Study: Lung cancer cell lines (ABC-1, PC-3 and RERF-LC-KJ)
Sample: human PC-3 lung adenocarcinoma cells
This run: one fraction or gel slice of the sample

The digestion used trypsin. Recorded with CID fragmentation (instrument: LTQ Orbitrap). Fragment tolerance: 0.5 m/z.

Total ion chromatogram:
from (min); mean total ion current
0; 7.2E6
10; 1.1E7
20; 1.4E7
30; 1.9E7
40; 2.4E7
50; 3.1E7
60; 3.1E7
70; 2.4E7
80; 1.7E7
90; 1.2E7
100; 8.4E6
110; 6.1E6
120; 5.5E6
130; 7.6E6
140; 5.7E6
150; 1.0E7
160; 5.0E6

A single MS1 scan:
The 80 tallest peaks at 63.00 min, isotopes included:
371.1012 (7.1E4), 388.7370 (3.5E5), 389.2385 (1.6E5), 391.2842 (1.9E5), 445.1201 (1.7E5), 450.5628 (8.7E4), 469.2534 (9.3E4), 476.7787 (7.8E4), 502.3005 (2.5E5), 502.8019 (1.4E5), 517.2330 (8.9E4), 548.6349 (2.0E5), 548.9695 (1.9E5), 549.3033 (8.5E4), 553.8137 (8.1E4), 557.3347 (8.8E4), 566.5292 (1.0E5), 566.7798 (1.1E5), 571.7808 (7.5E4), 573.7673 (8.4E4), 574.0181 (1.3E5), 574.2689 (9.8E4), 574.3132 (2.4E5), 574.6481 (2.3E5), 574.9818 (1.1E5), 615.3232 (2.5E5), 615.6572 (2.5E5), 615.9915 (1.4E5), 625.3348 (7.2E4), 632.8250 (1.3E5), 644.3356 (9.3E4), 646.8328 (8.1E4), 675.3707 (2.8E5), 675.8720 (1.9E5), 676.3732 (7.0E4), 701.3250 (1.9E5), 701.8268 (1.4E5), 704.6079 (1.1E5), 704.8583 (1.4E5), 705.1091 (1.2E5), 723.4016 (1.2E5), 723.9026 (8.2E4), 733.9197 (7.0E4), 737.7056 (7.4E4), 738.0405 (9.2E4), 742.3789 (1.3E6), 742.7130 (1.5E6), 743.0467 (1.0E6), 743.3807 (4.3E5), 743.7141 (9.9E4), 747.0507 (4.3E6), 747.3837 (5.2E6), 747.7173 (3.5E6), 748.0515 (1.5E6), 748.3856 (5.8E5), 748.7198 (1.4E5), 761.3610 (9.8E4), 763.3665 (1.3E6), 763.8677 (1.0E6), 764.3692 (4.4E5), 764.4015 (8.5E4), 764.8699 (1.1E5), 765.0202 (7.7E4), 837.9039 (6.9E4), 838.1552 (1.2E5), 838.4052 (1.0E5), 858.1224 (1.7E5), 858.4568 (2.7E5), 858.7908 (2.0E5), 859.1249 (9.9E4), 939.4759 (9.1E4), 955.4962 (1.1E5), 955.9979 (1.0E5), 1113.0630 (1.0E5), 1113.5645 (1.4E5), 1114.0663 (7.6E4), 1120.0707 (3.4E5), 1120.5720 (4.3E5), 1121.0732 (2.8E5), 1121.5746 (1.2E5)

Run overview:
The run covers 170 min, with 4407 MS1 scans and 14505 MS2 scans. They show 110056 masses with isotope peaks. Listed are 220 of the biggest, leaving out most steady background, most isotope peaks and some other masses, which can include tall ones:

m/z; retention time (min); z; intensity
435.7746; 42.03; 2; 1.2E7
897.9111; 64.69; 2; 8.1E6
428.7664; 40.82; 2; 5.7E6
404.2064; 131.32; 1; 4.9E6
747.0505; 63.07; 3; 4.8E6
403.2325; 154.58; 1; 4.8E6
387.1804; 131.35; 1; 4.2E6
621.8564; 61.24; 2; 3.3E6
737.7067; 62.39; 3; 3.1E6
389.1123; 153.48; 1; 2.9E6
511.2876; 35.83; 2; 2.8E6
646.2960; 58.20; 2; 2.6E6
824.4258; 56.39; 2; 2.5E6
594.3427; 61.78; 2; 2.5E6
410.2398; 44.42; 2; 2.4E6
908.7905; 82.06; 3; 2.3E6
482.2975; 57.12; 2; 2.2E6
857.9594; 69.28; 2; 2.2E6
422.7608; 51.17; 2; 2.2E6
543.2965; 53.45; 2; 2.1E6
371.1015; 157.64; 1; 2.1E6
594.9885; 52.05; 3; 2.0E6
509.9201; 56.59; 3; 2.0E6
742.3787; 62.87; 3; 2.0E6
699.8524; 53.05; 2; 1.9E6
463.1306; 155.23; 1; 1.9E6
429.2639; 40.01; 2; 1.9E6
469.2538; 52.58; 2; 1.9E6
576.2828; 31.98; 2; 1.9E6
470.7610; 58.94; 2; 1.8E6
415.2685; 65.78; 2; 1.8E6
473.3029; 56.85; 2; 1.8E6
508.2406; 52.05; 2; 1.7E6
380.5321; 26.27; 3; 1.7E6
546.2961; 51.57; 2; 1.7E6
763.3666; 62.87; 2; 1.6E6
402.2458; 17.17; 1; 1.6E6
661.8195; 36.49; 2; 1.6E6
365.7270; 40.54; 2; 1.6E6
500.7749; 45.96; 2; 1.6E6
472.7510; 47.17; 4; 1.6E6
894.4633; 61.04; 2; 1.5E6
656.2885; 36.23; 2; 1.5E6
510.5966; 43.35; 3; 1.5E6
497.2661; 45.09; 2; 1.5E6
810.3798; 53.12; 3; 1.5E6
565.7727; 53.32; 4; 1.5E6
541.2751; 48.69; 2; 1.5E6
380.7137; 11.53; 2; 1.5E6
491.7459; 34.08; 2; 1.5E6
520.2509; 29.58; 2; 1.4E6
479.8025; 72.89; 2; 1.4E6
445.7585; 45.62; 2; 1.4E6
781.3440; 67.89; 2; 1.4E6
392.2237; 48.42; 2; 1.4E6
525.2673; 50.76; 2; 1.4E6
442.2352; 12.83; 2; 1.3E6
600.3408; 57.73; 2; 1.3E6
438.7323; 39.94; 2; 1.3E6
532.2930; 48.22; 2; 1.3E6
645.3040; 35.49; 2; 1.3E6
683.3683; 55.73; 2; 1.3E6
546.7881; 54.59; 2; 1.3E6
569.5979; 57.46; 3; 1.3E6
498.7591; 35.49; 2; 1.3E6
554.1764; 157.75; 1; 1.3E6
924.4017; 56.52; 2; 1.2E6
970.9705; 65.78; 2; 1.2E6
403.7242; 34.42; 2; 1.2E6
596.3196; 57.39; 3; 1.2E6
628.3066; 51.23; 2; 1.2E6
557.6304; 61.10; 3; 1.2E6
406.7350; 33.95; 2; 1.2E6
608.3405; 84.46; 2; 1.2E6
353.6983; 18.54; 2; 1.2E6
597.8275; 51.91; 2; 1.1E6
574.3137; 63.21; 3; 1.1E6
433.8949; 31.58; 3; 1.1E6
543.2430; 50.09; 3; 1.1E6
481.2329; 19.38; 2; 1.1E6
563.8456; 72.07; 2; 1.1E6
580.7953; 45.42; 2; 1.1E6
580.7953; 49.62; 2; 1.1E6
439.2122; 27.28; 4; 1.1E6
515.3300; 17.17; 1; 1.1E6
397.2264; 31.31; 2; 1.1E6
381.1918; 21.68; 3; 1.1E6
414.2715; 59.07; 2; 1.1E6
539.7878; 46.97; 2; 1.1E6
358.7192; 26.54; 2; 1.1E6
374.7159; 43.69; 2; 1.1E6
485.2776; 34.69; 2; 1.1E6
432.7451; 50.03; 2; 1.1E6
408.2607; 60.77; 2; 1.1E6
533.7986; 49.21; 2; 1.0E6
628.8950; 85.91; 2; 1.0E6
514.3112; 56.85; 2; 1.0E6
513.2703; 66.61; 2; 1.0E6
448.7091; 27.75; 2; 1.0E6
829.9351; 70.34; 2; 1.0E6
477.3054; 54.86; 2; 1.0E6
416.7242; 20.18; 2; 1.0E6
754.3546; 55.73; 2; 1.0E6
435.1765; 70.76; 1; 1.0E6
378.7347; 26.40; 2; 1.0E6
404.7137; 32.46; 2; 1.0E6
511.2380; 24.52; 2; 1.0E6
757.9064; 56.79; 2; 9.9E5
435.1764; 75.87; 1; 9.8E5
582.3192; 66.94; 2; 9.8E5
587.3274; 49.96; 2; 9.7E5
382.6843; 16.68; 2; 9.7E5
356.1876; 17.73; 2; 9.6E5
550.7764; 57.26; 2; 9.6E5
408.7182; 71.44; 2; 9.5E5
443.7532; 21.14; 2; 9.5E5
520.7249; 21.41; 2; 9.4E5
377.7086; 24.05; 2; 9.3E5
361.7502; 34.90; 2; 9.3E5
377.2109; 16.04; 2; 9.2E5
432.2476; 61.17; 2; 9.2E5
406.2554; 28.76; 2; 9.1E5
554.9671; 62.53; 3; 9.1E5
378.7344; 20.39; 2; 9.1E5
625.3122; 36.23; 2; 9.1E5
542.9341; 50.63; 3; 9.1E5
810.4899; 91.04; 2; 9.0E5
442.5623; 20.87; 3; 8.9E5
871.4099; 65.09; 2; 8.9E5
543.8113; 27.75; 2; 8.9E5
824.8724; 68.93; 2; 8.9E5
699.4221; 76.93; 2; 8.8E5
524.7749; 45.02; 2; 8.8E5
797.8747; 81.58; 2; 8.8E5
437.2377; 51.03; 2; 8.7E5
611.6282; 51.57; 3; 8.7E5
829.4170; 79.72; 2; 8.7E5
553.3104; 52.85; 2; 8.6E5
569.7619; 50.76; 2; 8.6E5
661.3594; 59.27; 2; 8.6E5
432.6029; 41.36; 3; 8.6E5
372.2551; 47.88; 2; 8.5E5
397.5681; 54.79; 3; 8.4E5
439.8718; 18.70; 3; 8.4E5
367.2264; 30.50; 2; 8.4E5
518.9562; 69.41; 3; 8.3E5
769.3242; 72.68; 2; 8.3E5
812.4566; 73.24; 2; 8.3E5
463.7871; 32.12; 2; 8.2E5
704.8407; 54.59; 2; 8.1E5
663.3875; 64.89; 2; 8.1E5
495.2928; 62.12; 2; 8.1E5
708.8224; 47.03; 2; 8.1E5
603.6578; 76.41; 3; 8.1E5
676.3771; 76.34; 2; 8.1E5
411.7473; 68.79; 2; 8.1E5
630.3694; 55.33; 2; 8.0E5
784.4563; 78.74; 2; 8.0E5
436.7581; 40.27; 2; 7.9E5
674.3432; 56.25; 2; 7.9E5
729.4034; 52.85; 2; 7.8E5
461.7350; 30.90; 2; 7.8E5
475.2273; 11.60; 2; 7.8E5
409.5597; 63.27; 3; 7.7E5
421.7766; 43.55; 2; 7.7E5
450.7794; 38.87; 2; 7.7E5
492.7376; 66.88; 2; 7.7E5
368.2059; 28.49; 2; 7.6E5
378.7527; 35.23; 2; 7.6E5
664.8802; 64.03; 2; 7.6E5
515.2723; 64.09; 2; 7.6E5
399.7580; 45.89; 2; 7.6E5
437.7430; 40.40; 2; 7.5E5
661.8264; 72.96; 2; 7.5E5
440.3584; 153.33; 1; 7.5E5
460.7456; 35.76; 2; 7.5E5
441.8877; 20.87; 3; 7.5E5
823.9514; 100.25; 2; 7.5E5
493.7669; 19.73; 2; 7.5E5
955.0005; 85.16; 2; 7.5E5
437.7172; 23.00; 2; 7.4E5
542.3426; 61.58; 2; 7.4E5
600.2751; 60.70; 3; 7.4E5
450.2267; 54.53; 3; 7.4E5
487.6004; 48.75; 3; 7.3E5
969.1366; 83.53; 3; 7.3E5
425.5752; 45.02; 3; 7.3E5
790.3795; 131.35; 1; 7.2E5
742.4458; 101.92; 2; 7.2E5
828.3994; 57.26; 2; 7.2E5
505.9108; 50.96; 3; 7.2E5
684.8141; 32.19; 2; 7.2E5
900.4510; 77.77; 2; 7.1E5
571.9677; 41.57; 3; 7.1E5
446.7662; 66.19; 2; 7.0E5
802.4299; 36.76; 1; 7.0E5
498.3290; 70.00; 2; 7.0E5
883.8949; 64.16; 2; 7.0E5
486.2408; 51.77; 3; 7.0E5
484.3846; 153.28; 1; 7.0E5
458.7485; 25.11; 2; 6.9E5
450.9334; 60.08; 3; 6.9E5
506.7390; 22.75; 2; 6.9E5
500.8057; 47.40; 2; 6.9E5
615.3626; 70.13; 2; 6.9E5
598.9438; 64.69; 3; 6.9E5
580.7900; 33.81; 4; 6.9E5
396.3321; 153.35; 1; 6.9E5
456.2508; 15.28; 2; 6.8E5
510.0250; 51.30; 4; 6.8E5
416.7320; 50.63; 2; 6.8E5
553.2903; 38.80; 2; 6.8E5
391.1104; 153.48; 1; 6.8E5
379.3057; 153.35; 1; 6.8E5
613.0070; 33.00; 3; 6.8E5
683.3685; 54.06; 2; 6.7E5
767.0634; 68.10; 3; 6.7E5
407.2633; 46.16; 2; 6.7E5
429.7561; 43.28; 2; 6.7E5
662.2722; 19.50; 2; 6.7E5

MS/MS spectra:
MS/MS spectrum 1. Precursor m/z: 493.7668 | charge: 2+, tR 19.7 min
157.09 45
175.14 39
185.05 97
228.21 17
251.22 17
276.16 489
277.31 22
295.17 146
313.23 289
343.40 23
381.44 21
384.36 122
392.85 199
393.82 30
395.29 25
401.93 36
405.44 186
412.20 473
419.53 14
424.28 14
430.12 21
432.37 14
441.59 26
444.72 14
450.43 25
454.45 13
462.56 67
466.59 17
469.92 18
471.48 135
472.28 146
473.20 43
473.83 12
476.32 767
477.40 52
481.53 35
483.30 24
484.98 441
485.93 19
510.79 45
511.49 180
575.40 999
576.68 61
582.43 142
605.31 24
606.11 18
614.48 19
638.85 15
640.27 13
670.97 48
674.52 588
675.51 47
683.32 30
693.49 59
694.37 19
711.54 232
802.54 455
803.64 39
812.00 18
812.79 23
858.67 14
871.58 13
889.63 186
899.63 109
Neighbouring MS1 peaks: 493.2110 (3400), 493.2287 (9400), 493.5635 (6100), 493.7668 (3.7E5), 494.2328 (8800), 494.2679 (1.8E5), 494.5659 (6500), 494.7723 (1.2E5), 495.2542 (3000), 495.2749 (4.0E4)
Peptide: PSQVVAETR (prob. 0.99)
Source protein: Elongation factor 2 (EEF2, P13639)
Ions assigned: 175.14 -> y1 | 185.05 -> b2 | 276.16 -> y2 | 295.17 -> b3-H2O | 313.23 -> b3 | 384.36 -> a4 | 392.85 -> y7-H2O++ | 395.29 -> b4-NH3 | 401.93 -> y7++ | 405.44 -> y3 | 412.20 -> b4 | 476.32 -> y4 | 477.40 -> y4 13C | 483.30 -> a5 | 484.98 -> parent-H2O++ | 511.49 -> b5 | 575.40 -> y5 | 582.43 -> b6 | 674.52 -> y6 | 675.51 -> y6 13C | 693.49 -> b7-H2O | 711.54 -> b7 | 802.54 -> y7 | 803.64 -> y7 13C | 889.63 -> y8

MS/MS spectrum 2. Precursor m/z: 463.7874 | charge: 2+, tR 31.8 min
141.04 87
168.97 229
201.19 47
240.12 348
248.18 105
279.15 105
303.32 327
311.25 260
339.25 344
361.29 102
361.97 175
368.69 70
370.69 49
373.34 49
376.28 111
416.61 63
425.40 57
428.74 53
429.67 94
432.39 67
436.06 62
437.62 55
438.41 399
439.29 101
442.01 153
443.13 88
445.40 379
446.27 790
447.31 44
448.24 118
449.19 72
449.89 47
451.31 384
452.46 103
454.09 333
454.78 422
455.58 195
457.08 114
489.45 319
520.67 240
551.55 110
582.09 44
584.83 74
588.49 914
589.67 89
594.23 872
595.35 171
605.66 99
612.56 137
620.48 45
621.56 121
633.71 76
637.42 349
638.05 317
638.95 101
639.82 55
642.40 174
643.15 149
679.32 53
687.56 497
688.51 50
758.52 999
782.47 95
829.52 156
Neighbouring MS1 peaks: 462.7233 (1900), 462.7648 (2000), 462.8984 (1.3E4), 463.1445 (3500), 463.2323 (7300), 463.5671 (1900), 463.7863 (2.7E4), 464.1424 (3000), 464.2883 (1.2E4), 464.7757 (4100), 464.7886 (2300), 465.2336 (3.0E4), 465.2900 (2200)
Peptide: PAAVVLQTK (prob. 0.99)
Source protein: Neutral alpha-glucosidase AB (GANAB, Q14697)
Ions assigned: 141.04 -> a2 | 168.97 -> b2 | 240.12 -> b3 | 248.18 -> y2 | 339.25 -> b4 | 376.28 -> y3 | 438.41 -> b5 | 439.29 -> b5 13C | 454.78 -> parent-H2O++ | 489.45 -> y4 | 551.55 -> b6 | 588.49 -> y5 | 589.67 -> y5 13C | 679.32 -> b7 | 687.56 -> y6 | 688.51 -> y6 13C | 758.52 -> y7 | 829.52 -> y8

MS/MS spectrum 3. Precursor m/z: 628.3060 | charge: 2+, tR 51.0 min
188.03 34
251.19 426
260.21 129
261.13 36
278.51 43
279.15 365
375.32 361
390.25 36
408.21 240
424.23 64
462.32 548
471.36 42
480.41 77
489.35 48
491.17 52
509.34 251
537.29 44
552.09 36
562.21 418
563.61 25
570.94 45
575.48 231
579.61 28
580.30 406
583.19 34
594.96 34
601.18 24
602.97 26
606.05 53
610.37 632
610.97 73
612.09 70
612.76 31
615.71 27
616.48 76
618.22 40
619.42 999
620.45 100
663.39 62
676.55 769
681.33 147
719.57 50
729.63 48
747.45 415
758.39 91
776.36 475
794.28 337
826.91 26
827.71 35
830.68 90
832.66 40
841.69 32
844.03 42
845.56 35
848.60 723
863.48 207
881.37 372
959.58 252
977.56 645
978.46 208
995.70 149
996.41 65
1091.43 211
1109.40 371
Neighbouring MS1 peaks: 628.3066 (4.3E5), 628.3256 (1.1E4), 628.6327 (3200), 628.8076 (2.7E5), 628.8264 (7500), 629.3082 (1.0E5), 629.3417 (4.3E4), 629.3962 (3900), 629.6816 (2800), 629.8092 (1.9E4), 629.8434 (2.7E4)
Peptide: DYETATLSDIK (prob. 0.99)
Source protein: Alpha-actinin-4 (ACTN4, O43707)
Ions assigned: 251.19 -> a2 | 260.21 -> y2 | 279.15 -> b2 | 375.32 -> y3 | 390.25 -> b3-H2O | 408.21 -> b3 | 462.32 -> y4 | 489.35 -> y9++ | 491.17 -> b4-H2O | 509.34 -> b4 | 570.94 -> y10++ | 575.48 -> y5 | 580.30 -> b5 | 619.42 -> parent-H2O++ | 663.39 -> b6-H2O | 676.55 -> y6 | 681.33 -> b6 | 747.45 -> y7 | 776.36 -> b7-H2O | 794.28 -> b7 | 848.60 -> y8 | 863.48 -> b8-H2O | 881.37 -> b8 | 959.58 -> y9-H2O | 977.56 -> y9 | 996.41 -> b9 | 1091.43 -> b10-H2O

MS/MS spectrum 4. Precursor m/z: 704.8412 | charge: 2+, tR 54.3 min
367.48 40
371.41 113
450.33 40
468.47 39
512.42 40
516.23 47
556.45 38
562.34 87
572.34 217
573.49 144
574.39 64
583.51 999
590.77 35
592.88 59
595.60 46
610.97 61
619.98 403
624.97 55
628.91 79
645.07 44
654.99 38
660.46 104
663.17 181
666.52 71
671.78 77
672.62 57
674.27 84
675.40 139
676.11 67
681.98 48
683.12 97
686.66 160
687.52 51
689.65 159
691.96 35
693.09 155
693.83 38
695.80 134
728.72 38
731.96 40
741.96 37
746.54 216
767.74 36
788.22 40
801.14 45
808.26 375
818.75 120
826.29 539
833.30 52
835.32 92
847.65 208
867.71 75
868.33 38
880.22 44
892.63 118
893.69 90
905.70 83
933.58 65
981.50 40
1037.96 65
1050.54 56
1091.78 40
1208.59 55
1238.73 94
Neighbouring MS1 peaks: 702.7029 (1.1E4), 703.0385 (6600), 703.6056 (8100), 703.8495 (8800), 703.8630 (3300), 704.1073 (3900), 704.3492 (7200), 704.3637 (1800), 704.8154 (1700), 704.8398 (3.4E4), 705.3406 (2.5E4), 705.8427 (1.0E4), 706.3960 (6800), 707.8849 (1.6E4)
Peptide: AVFDETYPDPVR (prob. 0.99)
Source protein: Alanine--tRNA ligase, cytoplasmic (AARS1, P49588)
Ions assigned: 371.41 -> y3 | 468.47 -> y4-H2O | 562.34 -> b5 | 583.51 -> y5 | 619.98 -> y10++ | 660.46 -> y11-H2O++ | 695.80 -> parent-H2O++ | 746.54 -> y6 | 826.29 -> b7 | 847.65 -> y7 | 905.70 -> b8-H2O | 1091.78 -> y9 | 1238.73 -> y10

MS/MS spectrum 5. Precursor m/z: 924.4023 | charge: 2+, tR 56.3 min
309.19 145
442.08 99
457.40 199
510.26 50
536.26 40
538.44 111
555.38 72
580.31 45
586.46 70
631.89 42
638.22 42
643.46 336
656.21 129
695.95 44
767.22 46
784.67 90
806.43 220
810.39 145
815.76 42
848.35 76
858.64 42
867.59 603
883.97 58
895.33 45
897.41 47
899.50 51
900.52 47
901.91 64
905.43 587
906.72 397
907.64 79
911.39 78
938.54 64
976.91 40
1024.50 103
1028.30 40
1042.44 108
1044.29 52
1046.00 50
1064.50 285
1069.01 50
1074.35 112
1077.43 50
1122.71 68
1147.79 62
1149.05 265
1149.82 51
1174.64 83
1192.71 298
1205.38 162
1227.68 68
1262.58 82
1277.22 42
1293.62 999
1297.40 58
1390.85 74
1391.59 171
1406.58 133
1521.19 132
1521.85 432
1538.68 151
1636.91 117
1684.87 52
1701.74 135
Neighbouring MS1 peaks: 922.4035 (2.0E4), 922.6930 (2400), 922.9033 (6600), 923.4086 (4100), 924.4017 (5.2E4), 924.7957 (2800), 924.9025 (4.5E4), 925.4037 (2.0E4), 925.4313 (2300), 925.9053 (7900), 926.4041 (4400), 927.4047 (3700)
Peptide: NPDDITQEEYGEFYK (prob. 0.99)
Source protein: Heat shock protein HSP 90-beta (HSP90AB1, P08238)
Ions assigned: 309.19 -> b3-H2O | 442.08 -> b4 | 457.40 -> y3 | 538.44 -> b5-NH3 | 555.38 -> b5 | 586.46 -> y4 | 643.46 -> y5 | 656.21 -> b6 | 767.22 -> b7-NH3 | 806.43 -> y6 | 867.59 -> y14++ | 895.33 -> b8-H2O | 1024.50 -> b9-H2O | 1042.44 -> b9 | 1064.50 -> y8 | 1174.64 -> y9-H2O | 1192.71 -> y9 | 1205.38 -> b10 | 1262.58 -> b11 | 1293.62 -> y10 | 1391.59 -> b12 | 1406.58 -> y11 | 1521.85 -> y12 | 1538.68 -> b13 | 1636.91 -> y13 | 1684.87 -> b14-NH3 | 1701.74 -> b14

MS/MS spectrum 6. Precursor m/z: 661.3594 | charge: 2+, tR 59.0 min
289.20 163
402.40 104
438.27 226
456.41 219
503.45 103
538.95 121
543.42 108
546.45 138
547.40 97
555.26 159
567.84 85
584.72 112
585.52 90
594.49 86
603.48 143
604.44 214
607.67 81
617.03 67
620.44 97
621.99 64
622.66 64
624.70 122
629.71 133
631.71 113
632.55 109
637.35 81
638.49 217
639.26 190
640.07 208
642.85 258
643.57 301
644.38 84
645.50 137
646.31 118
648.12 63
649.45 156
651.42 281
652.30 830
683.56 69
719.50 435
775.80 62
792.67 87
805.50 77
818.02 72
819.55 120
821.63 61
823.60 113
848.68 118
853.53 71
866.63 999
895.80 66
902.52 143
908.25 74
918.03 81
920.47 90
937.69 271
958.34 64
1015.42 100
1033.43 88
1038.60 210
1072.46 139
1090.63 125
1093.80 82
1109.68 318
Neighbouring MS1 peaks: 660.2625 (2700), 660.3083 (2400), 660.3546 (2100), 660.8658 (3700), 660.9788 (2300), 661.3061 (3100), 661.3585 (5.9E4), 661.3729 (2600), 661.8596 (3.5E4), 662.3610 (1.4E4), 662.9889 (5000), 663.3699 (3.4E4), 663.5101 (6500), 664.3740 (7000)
Peptide: VLATAFDTTLGGR (prob. 0.99)
Source protein: Heat shock 70 kDa protein 4 (HSPA4, P34932)
Ions assigned: 289.20 -> y3 | 402.40 -> y4 | 456.41 -> b5 | 503.45 -> y5 | 603.48 -> b6 | 604.44 -> y6 | 652.30 -> parent-H2O++ | 719.50 -> y7 | 819.55 -> b8 | 866.63 -> y8 | 902.52 -> b9-H2O | 920.47 -> b9 or y9-NH3 | 937.69 -> y9 | 1038.60 -> y10 | 1090.63 -> b11 | 1109.68 -> y11

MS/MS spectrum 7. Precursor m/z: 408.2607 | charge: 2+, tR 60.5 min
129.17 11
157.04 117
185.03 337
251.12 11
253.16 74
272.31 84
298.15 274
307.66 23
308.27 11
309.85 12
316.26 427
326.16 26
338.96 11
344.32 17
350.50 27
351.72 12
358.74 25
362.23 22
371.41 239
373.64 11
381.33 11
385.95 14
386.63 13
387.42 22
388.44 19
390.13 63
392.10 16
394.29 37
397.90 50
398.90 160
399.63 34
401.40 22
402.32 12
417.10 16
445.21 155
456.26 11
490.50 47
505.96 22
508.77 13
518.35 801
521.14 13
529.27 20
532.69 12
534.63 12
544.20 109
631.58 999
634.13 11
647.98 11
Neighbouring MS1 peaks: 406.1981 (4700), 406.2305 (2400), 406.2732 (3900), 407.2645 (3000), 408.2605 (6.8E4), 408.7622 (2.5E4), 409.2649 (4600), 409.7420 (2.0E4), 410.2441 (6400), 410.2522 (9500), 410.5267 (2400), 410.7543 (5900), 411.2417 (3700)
Peptide: ALLFVPR (prob. 0.95)
Source protein: Heat shock protein HSP 90-alpha (HSP90AA1, P07900) (or a close relative)
Ions assigned: 157.04 -> a2 or y1-H2O | 185.03 -> b2 | 272.31 -> y2 | 298.15 -> b3 | 316.26 -> y5++ | 371.41 -> y3 | 398.90 -> parent-H2O++ | 445.21 -> b4 | 518.35 -> y4 | 544.20 -> b5 | 631.58 -> y5

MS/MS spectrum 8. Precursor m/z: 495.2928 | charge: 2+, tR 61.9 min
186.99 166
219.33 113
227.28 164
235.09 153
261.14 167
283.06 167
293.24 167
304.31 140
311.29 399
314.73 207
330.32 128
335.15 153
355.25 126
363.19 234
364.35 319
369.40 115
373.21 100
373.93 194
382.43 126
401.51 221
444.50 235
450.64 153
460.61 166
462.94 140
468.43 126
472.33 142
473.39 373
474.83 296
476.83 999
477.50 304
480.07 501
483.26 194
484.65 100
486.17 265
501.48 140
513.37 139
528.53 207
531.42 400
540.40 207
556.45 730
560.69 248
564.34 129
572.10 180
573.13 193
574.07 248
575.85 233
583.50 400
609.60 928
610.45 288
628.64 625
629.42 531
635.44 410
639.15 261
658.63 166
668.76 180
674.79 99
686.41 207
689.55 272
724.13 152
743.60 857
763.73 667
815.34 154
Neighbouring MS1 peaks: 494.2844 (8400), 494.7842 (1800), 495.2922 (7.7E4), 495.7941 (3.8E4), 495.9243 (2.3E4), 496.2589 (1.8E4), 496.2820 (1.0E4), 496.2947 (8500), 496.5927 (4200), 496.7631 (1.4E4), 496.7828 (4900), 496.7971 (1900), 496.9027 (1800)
Peptide: LLQAFLER (prob. 0.98)
Source protein: Exportin-2 (CSE1L, P55060)
Ions assigned: 227.28 -> b2 | 304.31 -> y2 | 355.25 -> b3 | 382.43 -> y6++ | 486.17 -> parent-H2O++ | 564.34 -> y4 | 635.44 -> y5 | 686.41 -> b6 | 815.34 -> b7

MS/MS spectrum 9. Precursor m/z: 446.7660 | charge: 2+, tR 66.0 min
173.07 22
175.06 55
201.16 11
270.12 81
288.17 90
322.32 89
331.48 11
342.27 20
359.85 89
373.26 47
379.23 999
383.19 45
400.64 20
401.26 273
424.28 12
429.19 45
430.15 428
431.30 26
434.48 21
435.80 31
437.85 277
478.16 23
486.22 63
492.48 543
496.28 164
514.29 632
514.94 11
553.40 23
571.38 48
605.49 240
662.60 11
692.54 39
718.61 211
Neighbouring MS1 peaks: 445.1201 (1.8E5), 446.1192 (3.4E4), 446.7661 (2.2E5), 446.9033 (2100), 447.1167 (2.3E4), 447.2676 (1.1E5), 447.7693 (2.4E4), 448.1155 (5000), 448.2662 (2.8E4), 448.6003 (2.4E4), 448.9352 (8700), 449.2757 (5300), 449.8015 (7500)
Peptide: SSLLLGFR (prob. 0.99)
Source protein: Leucine-rich PPR motif-containing protein, mitochondrial (LRPPRC, P42704)
Ions assigned: 270.12 -> b3-H2O | 288.17 -> b3 | 322.32 -> y2 | 359.85 -> y6++ | 373.26 -> a4 | 379.23 -> y3 | 383.19 -> b4-H2O | 401.26 -> b4 | 437.85 -> parent-H2O++ | 492.48 -> y4 | 496.28 -> b5-H2O | 514.29 -> b5 | 553.40 -> b6-H2O | 571.38 -> b6 | 605.49 -> y5 | 718.61 -> y6 or b7

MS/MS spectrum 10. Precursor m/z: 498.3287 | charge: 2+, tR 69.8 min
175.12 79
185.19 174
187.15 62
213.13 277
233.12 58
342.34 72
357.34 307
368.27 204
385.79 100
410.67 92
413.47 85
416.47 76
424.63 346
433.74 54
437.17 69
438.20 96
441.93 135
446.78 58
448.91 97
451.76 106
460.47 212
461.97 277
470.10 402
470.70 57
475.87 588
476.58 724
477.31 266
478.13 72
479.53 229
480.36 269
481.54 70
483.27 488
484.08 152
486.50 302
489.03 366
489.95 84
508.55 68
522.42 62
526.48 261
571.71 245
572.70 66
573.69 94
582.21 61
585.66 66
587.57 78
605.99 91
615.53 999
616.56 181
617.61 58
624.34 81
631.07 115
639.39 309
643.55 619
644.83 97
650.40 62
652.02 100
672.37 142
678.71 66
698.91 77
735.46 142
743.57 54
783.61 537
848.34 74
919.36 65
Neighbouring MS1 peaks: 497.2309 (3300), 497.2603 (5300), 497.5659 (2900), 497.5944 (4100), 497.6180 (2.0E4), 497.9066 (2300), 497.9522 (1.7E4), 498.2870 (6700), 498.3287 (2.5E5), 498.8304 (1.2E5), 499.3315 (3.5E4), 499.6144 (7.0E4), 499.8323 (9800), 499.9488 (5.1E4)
Peptide: VLEALLPLK (prob. 0.95)
Source protein: Fatty acid synthase (FASN, P49327)
Ions assigned: 185.19 -> a2 | 213.13 -> b2 | 342.34 -> b3 | 357.34 -> y3 | 448.91 -> y8++ | 470.10 -> y4 | 489.03 -> parent-H2O++ | 526.48 -> b5 | 639.39 -> b6 | 783.61 -> y7

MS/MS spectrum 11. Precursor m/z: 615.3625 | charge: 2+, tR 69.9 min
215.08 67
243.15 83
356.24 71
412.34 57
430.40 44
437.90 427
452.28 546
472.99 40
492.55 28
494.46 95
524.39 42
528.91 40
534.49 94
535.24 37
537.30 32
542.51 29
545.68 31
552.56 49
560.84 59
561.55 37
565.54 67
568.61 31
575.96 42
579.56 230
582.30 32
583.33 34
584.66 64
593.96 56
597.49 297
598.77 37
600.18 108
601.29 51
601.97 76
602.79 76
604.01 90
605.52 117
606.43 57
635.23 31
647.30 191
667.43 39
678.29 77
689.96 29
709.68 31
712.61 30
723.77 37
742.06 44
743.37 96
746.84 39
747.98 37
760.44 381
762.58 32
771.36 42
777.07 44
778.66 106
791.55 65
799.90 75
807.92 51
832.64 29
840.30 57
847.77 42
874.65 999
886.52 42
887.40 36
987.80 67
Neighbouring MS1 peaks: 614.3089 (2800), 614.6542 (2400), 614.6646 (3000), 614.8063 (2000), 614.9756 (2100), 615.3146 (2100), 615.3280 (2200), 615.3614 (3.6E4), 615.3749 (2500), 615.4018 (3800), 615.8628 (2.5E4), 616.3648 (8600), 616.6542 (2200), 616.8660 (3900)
Peptide: ELLPVLISAM(ox)K (prob. 0.99)
Source protein: Vinculin (VCL, P18206)
Ions assigned: 243.15 -> b2 | 356.24 -> b3 | 437.90 -> y8++ | 452.28 -> y4 | 494.46 -> y9++ | 534.49 -> b5-H2O | 552.56 -> b5 | 565.54 -> y5 | 760.44 -> y7-NH3 or b7-H2O | 778.66 -> b7 | 847.77 -> b8-H2O | 874.65 -> y8 | 987.80 -> y9

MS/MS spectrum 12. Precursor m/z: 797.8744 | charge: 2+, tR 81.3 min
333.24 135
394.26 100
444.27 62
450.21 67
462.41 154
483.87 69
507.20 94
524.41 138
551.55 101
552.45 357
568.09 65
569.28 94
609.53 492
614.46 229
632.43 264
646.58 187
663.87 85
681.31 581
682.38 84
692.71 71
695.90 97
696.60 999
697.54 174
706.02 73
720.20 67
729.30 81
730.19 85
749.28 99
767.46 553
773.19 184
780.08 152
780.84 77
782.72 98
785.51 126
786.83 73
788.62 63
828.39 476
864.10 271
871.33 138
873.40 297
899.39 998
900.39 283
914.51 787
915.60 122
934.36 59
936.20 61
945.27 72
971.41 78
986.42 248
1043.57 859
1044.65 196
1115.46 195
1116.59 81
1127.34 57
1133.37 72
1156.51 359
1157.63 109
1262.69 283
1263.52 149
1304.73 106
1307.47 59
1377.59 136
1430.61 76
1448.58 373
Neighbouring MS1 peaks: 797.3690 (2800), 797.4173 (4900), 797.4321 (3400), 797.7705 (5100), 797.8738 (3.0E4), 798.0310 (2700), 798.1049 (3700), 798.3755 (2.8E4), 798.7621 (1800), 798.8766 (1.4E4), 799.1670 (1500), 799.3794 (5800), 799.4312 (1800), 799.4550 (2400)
Peptide: GYAFIEFASFEDAK (prob. 0.99)
Source protein: Nucleolin (NCL, P19338)
Ions assigned: 333.24 -> y3 | 444.27 -> y4-H2O | 462.41 -> y4 | 524.41 -> a5 | 552.45 -> b5 | 609.53 -> y5 | 681.31 -> b6 | 682.38 -> b6 13C | 696.60 -> y6 | 697.54 -> y6 13C | 767.46 -> y7 | 828.39 -> b7 | 899.39 -> b8 | 900.39 -> b8 13C | 914.51 -> y8 | 915.60 -> y8 13C | 986.42 -> b9 | 1043.57 -> y9 | 1044.65 -> y9 13C | 1115.46 -> b10-H2O | 1116.59 -> b10-H2O 13C | 1156.51 -> y10 | 1157.63 -> y10 13C | 1262.69 -> b11 | 1263.52 -> b11 13C | 1377.59 -> b12 | 1430.61 -> b13-H2O | 1448.58 -> b13

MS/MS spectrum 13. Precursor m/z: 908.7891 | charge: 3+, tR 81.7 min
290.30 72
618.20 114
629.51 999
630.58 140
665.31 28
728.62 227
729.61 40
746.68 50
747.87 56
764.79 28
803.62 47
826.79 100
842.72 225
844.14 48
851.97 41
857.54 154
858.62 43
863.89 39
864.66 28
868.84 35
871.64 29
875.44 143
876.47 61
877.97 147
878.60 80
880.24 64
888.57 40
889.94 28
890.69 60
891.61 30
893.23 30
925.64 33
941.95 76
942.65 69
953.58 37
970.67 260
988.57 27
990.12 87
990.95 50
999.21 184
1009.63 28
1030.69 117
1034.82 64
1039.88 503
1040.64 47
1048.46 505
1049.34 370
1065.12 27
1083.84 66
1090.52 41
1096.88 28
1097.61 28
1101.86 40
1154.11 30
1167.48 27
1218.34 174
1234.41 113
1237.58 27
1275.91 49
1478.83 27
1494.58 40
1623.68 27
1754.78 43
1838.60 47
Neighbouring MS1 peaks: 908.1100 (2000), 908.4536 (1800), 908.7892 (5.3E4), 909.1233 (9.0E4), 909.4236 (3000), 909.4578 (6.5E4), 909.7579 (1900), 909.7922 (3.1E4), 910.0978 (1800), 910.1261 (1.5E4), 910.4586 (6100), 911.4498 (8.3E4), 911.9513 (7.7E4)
Peptide: EKPYFPIPEEYTFIQNVPLEDR (prob. 0.99)
Source protein: Heterogeneous nuclear ribonucleoprotein U (HNRNPU, Q00839)
Ions assigned: 290.30 -> y2 | 629.51 -> y5 | 630.58 -> y5 13C | 665.31 -> b5 | 728.62 -> y6 | 729.61 -> y6 13C | 803.62 -> y13-H2O++ | 842.72 -> y7 | 857.54 -> b7-H2O | 875.44 -> b7 | 876.47 -> b7 13C | 877.97 -> b14++ | 925.64 -> y15++ | 953.58 -> y8-NH3 | 970.67 -> y8 | 990.12 -> b16-H2O++ | 999.21 -> b16++ | 1030.69 -> y17++ | 1039.88 -> b17-H2O++ | 1048.46 -> b17++ | 1101.86 -> b9 | 1218.34 -> b20++ | 1234.41 -> y20++ | 1275.91 -> b21++

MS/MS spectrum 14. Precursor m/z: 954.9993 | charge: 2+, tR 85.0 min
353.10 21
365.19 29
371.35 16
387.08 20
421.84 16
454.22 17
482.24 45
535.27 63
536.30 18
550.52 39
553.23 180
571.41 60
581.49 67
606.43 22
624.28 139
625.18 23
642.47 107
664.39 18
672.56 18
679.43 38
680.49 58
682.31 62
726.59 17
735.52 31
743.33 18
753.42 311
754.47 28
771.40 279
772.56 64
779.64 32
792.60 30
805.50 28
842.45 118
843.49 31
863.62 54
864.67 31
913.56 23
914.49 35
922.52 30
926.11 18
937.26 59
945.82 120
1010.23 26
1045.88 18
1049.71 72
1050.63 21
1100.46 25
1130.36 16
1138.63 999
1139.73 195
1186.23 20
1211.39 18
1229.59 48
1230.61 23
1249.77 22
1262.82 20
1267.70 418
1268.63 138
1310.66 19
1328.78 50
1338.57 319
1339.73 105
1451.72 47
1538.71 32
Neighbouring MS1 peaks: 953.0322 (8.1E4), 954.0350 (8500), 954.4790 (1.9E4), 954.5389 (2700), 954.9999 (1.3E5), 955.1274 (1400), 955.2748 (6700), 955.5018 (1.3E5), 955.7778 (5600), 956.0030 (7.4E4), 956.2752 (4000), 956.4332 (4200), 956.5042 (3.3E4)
Peptide: SLVASLAEPDFVVTDFAK (prob. 0.99)
Source protein: Ubiquitin-like modifier-activating enzyme 1 (UBA1, P22314)
Ions assigned: 365.19 -> y3 | 553.23 -> b6-H2O | 571.41 -> b6 | 581.49 -> y5 | 624.28 -> b7-H2O | 625.18 -> b7-H2O 13C | 642.47 -> b7 | 680.49 -> y6 | 753.42 -> b8-H2O | 754.47 -> b8-H2O 13C | 771.40 -> b8 | 772.56 -> b8 13C | 779.64 -> y7 | 805.50 -> y15++ | 945.82 -> parent-H2O++ | 1138.63 -> y10 | 1139.73 -> y10 13C | 1229.59 -> b12 | 1230.61 -> b12 13C | 1249.77 -> y11-H2O | 1267.70 -> y11 | 1268.63 -> y11 13C | 1328.78 -> b13 | 1338.57 -> y12 | 1339.73 -> y12 13C | 1451.72 -> y13 | 1538.71 -> y14

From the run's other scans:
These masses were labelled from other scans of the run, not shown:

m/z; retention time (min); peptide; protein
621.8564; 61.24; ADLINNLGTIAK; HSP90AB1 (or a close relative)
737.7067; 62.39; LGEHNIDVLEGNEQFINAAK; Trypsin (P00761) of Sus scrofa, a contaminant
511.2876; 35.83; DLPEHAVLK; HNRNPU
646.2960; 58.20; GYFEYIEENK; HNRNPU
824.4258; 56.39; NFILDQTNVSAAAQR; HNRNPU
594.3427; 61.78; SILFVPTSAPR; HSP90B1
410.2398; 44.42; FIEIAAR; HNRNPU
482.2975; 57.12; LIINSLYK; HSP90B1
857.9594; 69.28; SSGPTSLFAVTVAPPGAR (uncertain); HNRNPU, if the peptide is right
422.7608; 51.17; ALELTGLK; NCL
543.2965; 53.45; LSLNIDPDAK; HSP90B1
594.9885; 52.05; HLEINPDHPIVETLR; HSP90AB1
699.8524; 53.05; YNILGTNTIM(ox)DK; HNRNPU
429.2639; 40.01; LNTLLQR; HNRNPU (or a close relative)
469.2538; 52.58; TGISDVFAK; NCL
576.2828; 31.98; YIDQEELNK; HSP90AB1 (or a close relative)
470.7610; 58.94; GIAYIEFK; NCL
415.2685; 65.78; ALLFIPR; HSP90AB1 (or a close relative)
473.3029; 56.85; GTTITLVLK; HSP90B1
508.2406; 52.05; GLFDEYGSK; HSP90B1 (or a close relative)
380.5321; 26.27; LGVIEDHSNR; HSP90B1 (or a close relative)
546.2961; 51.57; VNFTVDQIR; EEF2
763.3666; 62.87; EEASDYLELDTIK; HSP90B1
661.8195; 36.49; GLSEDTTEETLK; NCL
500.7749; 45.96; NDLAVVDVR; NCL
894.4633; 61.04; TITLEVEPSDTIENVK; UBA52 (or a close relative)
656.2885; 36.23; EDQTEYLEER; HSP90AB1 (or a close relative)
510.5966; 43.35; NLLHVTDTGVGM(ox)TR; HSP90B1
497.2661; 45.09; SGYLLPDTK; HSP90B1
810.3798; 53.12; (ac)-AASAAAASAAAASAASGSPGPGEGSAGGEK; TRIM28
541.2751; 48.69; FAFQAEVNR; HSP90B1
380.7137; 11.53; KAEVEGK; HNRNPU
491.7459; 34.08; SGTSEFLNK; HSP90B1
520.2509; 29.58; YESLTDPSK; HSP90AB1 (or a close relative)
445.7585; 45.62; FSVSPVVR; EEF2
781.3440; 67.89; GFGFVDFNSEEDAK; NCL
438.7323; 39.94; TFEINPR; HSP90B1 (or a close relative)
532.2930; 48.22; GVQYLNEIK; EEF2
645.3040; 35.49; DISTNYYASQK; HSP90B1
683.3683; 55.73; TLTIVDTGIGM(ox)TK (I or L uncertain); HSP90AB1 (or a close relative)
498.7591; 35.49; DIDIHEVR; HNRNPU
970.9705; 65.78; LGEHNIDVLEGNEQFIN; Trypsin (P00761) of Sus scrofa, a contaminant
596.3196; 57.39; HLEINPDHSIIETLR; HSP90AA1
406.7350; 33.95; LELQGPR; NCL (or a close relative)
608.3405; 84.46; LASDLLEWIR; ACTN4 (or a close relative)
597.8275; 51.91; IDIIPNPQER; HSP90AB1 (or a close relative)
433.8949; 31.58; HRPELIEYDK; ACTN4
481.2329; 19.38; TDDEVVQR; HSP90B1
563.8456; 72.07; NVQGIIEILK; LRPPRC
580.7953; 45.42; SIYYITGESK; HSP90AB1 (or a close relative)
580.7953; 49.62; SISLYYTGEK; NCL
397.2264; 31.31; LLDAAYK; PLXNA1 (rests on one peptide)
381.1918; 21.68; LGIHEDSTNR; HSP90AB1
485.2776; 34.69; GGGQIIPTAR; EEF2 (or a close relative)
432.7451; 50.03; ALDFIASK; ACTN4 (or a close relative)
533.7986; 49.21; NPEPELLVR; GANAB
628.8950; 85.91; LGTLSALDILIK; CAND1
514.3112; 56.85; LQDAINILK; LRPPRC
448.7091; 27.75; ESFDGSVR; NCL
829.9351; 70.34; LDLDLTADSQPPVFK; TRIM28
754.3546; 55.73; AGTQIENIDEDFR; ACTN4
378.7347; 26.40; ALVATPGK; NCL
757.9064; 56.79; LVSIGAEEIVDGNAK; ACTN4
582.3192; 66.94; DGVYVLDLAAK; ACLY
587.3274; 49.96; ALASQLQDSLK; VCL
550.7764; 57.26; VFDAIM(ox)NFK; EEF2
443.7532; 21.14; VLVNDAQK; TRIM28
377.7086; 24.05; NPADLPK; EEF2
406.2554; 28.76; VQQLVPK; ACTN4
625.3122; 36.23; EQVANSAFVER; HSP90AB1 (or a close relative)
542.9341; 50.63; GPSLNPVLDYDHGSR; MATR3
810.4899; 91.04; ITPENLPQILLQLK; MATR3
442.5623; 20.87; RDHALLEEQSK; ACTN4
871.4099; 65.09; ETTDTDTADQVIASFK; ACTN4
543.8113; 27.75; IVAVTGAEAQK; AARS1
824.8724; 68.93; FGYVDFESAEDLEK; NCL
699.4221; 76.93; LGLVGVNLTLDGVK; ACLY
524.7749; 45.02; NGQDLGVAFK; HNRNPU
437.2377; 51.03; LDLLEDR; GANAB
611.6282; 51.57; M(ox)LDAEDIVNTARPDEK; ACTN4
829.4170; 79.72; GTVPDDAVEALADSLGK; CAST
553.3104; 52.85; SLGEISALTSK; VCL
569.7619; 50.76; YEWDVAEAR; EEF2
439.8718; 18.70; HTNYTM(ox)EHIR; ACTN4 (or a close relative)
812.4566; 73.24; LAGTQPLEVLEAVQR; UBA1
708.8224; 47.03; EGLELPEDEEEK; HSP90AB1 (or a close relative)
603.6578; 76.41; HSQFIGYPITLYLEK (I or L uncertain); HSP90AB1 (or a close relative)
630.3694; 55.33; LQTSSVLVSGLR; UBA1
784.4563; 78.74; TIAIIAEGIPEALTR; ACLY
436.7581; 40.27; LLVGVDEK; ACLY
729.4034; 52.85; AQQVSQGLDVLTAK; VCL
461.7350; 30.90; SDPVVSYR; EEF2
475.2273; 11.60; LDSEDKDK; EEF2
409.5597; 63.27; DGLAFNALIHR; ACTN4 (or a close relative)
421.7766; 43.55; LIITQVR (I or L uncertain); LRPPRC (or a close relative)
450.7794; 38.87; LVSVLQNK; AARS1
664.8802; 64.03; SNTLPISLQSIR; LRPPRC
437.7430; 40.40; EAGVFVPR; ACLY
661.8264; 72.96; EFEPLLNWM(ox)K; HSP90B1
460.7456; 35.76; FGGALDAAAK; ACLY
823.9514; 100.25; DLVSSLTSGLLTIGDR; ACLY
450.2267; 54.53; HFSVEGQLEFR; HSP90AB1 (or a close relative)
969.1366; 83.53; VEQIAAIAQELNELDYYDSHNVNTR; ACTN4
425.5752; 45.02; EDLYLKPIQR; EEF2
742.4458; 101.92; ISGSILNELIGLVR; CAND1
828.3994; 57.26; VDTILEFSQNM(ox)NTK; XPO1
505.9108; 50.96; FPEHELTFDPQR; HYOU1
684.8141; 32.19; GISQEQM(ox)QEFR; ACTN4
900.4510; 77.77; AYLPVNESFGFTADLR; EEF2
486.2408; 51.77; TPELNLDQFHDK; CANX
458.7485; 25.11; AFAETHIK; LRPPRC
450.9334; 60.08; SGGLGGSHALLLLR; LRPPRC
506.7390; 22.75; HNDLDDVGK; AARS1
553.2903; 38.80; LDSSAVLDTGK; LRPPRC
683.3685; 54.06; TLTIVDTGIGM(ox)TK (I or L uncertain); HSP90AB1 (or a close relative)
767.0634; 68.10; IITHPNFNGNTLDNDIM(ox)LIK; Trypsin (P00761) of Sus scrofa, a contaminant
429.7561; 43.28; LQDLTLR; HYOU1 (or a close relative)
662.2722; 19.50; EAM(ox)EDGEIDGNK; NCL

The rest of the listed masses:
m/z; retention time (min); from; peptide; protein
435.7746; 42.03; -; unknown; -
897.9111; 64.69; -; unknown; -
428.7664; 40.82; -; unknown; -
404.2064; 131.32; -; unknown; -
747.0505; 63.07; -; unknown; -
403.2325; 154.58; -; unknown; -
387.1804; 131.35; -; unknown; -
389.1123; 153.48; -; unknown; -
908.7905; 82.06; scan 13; EKPYFPIPEEYTFIQNVPLEDR; HNRNPU
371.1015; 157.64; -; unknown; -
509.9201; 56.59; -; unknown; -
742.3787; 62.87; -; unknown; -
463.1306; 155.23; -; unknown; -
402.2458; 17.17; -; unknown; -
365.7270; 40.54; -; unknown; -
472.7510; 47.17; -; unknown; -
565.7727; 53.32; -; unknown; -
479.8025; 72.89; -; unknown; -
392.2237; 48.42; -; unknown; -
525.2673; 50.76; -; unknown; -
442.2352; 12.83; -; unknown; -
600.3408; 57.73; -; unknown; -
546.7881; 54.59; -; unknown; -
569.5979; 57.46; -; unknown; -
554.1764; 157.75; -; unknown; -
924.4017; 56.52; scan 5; NPDDITQEEYGEFYK; HSP90AB1
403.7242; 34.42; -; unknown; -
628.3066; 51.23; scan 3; DYETATLSDIK; ACTN4
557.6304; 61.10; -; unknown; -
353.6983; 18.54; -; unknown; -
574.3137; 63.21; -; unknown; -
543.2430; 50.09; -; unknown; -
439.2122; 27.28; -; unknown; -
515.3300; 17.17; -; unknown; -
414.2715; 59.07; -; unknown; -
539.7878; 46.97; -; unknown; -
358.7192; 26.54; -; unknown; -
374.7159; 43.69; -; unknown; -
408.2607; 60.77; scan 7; ALLFVPR; HSP90AA1 (or a close relative)
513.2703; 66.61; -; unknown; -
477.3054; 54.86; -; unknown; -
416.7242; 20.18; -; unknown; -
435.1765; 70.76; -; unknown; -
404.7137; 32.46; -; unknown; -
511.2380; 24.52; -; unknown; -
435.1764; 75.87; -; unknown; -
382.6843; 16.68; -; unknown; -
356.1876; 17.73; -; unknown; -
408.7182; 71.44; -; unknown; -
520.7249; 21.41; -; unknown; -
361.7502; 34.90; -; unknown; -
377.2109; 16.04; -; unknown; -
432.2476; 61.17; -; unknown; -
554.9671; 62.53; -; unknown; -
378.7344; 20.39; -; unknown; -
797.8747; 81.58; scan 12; GYAFIEFASFEDAK; NCL
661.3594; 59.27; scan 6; VLATAFDTTLGGR; HSPA4
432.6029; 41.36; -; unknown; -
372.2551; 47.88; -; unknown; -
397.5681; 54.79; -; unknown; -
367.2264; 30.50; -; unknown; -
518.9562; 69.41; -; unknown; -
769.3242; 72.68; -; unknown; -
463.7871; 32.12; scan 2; PAAVVLQTK; GANAB
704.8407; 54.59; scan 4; AVFDETYPDPVR; AARS1
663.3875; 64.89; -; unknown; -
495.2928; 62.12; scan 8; LLQAFLER; CSE1L
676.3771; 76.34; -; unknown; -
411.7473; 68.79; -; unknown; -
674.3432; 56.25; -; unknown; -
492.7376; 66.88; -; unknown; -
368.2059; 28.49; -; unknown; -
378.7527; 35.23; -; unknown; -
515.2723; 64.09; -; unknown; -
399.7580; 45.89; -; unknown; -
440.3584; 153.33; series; likely an ethoxylated polymer, one of a series 44.026 Da apart in neutral mass; -
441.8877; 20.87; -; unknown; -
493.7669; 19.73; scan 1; PSQVVAETR; EEF2
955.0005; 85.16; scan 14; SLVASLAEPDFVVTDFAK; UBA1
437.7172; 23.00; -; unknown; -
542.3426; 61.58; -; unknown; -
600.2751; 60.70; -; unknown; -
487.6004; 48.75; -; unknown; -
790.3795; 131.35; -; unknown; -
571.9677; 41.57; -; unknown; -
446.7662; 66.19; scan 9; SSLLLGFR; LRPPRC
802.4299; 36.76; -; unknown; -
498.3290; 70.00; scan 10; VLEALLPLK; FASN
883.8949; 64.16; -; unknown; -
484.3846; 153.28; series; likely an ethoxylated polymer, one of a series 44.026 Da apart in neutral mass; -
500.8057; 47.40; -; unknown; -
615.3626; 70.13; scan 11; ELLPVLISAM(ox)K; VCL
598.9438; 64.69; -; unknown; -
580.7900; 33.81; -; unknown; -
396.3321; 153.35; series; likely an ethoxylated polymer, one of a series 44.026 Da apart in neutral mass; -
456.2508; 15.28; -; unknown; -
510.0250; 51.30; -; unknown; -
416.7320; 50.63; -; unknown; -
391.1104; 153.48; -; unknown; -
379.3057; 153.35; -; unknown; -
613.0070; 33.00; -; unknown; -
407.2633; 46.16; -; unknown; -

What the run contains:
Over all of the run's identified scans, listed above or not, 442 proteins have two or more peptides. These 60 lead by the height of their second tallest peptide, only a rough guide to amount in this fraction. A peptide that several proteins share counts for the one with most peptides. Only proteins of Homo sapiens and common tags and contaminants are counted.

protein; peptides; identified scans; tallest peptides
Heat shock protein HSP 90-beta (HSP90AB1, P08238); 31; 48; 3.3E6 3.2E6 2.0E6
Trypsin (P00761, Sus scrofa), a common contaminant; 6; 16; 9.5E6 3.1E6 1.4E6
Endoplasmin (HSP90B1, P14625); 46; 74; 4.1E6 2.6E6 2.5E6
Heterogeneous nuclear ribonucleoprotein U (HNRNPU, Q00839); 32; 53; 2.8E6 2.6E6 2.5E6
Nucleolin (NCL, P19338); 23; 43; 2.2E6 1.9E6 1.8E6
Elongation factor 2 (EEF2, P13639); 41; 64; 1.7E6 1.7E6 1.4E6
Alpha-actinin-4 (ACTN4, O43707); 50; 85; 1.4E6 1.4E6 1.3E6
Heat shock protein HSP 90-alpha (HSP90AA1, P07900); 19; 28; 1.2E6 1.1E6 8.2E5
Leucine-rich PPR motif-containing protein, mitochondrial (LRPPRC, P42704); 67; 99; 1.1E6 1.0E6 7.7E5
Transcription intermediary factor 1-beta (TRIM28, Q13263); 32; 60; 1.5E6 1.0E6 9.5E5
Neutral alpha-glucosidase AB (GANAB, Q14697); 38; 56; 1.3E6 1.0E6 8.7E5
Ubiquitin-ribosomal protein eL40 fusion protein (UBA52, P62987) (or a close relative); 3; 3; 1.5E6 9.2E5 8.1E5
Matrin-3 (MATR3, P43243); 24; 37; 9.1E5 9.0E5 6.1E5
Alanine--tRNA ligase, cytoplasmic (AARS1, P49588); 44; 66; 9.2E5 8.9E5 8.1E5
ATP-citrate synthase (ACLY, P53396); 47; 77; 9.8E5 8.8E5 8.0E5
Vinculin (VCL, P18206); 54; 80; 9.7E5 8.6E5 7.8E5
Ubiquitin-like modifier-activating enzyme 1 (UBA1, P22314); 36; 51; 8.3E5 8.0E5 7.5E5
Cullin-associated NEDD8-dissociated protein 1 (CAND1, Q86VP6); 31; 44; 1.0E6 8.0E5 7.2E5
Exportin-2 (CSE1L, P55060); 33; 46; 8.1E5 7.1E5 5.8E5
Elongation factor 1-alpha 1 (EEF1A1, P68104) (or a close relative); 12; 15; 7.6E5 7.0E5 6.3E5
Fatty acid synthase (FASN, P49327); 67; 82; 7.0E5 6.8E5 5.7E5
Hypoxia up-regulated protein 1 (HYOU1, Q9Y4L1); 46; 71; 7.2E5 6.7E5 6.2E5
Calpastatin (CAST, P20810); 31; 49; 8.7E5 6.4E5 6.0E5
Heat shock 70 kDa protein 4 (HSPA4, P34932); 35; 48; 8.6E5 5.4E5 4.5E5
AP-2 complex subunit beta (AP2B1, P63010); 27; 33; 5.4E5 5.4E5 4.2E5
Calnexin (CANX, P27824); 16; 21; 7.0E5 5.1E5 4.1E5
Exportin-1 (XPO1, O14980); 30; 48; 7.2E5 4.9E5 4.6E5
Puromycin-sensitive aminopeptidase (NPEPPS, P55786); 29; 33; 5.1E5 4.9E5 4.0E5
C-1-tetrahydrofolate synthase, cytoplasmic (MTHFD1, P11586); 38; 44; 5.8E5 4.8E5 4.7E5
Integrin beta-1 (ITGB1, P05556); 14; 17; 6.1E5 4.6E5 3.5E5
Isoform 5 of Calpastatin (CAST, P20810-5); 6; 7; 5.0E5 4.5E5 3.2E5
Lysosome-associated membrane glycoprotein 1 (LAMP1, P11279); 6; 6; 5.2E5 4.5E5 2.1E5
Unconventional myosin-Ic (MYO1C, O00159); 39; 50; 4.6E5 4.3E5 4.2E5
Isoleucine--tRNA ligase, mitochondrial (IARS2, Q9NSE4); 20; 25; 4.9E5 4.3E5 3.8E5
Coatomer subunit gamma-1 (COPG1, Q9Y678); 25; 33; 4.5E5 4.2E5 4.0E5
Staphylococcal nuclease domain-containing protein 1 (SND1, Q7KZF4); 34; 46; 4.5E5 4.1E5 3.7E5
LIM domain and actin-binding protein 1 (LIMA1, Q9UHB6); 30; 35; 4.7E5 4.1E5 3.7E5
Nucleolar and coiled-body phosphoprotein 1 (NOLC1, Q14978); 11; 15; 4.2E5 4.1E5 3.8E5
Lon protease homolog, mitochondrial (LONP1, P36776); 22; 28; 4.6E5 4.0E5 3.5E5
Transitional endoplasmic reticulum ATPase (VCP, P55072); 26; 33; 4.0E5 3.9E5 3.8E5
Hexokinase-1 (HK1, P19367); 24; 33; 4.6E5 3.9E5 3.6E5
Eukaryotic translation initiation factor 3 subunit B (EIF3B, P55884); 18; 25; 3.9E5 3.9E5 2.9E5
Drebrin (DBN1, Q16643); 19; 22; 5.0E5 3.9E5 2.7E5
Coatomer subunit beta (COPB1, P53618); 30; 40; 3.8E5 3.8E5 3.3E5
Importin-7 (IPO7, O95373); 19; 28; 4.4E5 3.8E5 3.1E5
Splicing factor 3B subunit 2 (SF3B2, Q13435); 18; 25; 4.1E5 3.8E5 3.3E5
AP-1 complex subunit beta-1 (AP1B1, Q10567); 13; 19; 4.4E5 3.6E5 3.3E5
Poly [ADP-ribose] polymerase 1 (PARP1, P09874); 27; 31; 3.9E5 3.5E5 3.0E5
Splicing factor 3A subunit 1 (SF3A1, Q15459); 25; 31; 4.6E5 3.5E5 3.1E5
DNA replication licensing factor MCM2 (MCM2, P49736); 27; 36; 4.1E5 3.3E5 2.4E5
Endoplasmic reticulum chaperone BiP (HSPA5, P11021); 15; 15; 3.4E5 3.3E5 1.5E5
Splicing factor, proline- and glutamine-rich (SFPQ, P23246); 18; 23; 3.3E5 3.2E5 3.1E5
Actin, cytoplasmic 2 (ACTG1, P63261) (or a close relative); 9; 13; 6.3E5 3.2E5 2.8E5
Cadherin-1 (CDH1, P12830); 10; 10; 4.1E5 3.2E5 2.8E5
Coatomer subunit beta' (COPB2, P35606); 25; 28; 3.3E5 3.1E5 2.3E5
Methionine--tRNA ligase, cytoplasmic (MARS1, P56192); 19; 25; 3.4E5 3.1E5 2.1E5
Leucine--tRNA ligase, cytoplasmic (LARS1, Q9P2J5); 25; 33; 3.8E5 3.0E5 2.7E5
DNA replication licensing factor MCM3 (MCM3, P25205); 25; 29; 4.0E5 3.0E5 1.7E5
DNA damage-binding protein 1 (DDB1, Q16531); 26; 30; 3.0E5 2.9E5 2.6E5
Protein transport protein Sec31A (SEC31A, O94979); 19; 27; 3.2E5 2.9E5 1.9E5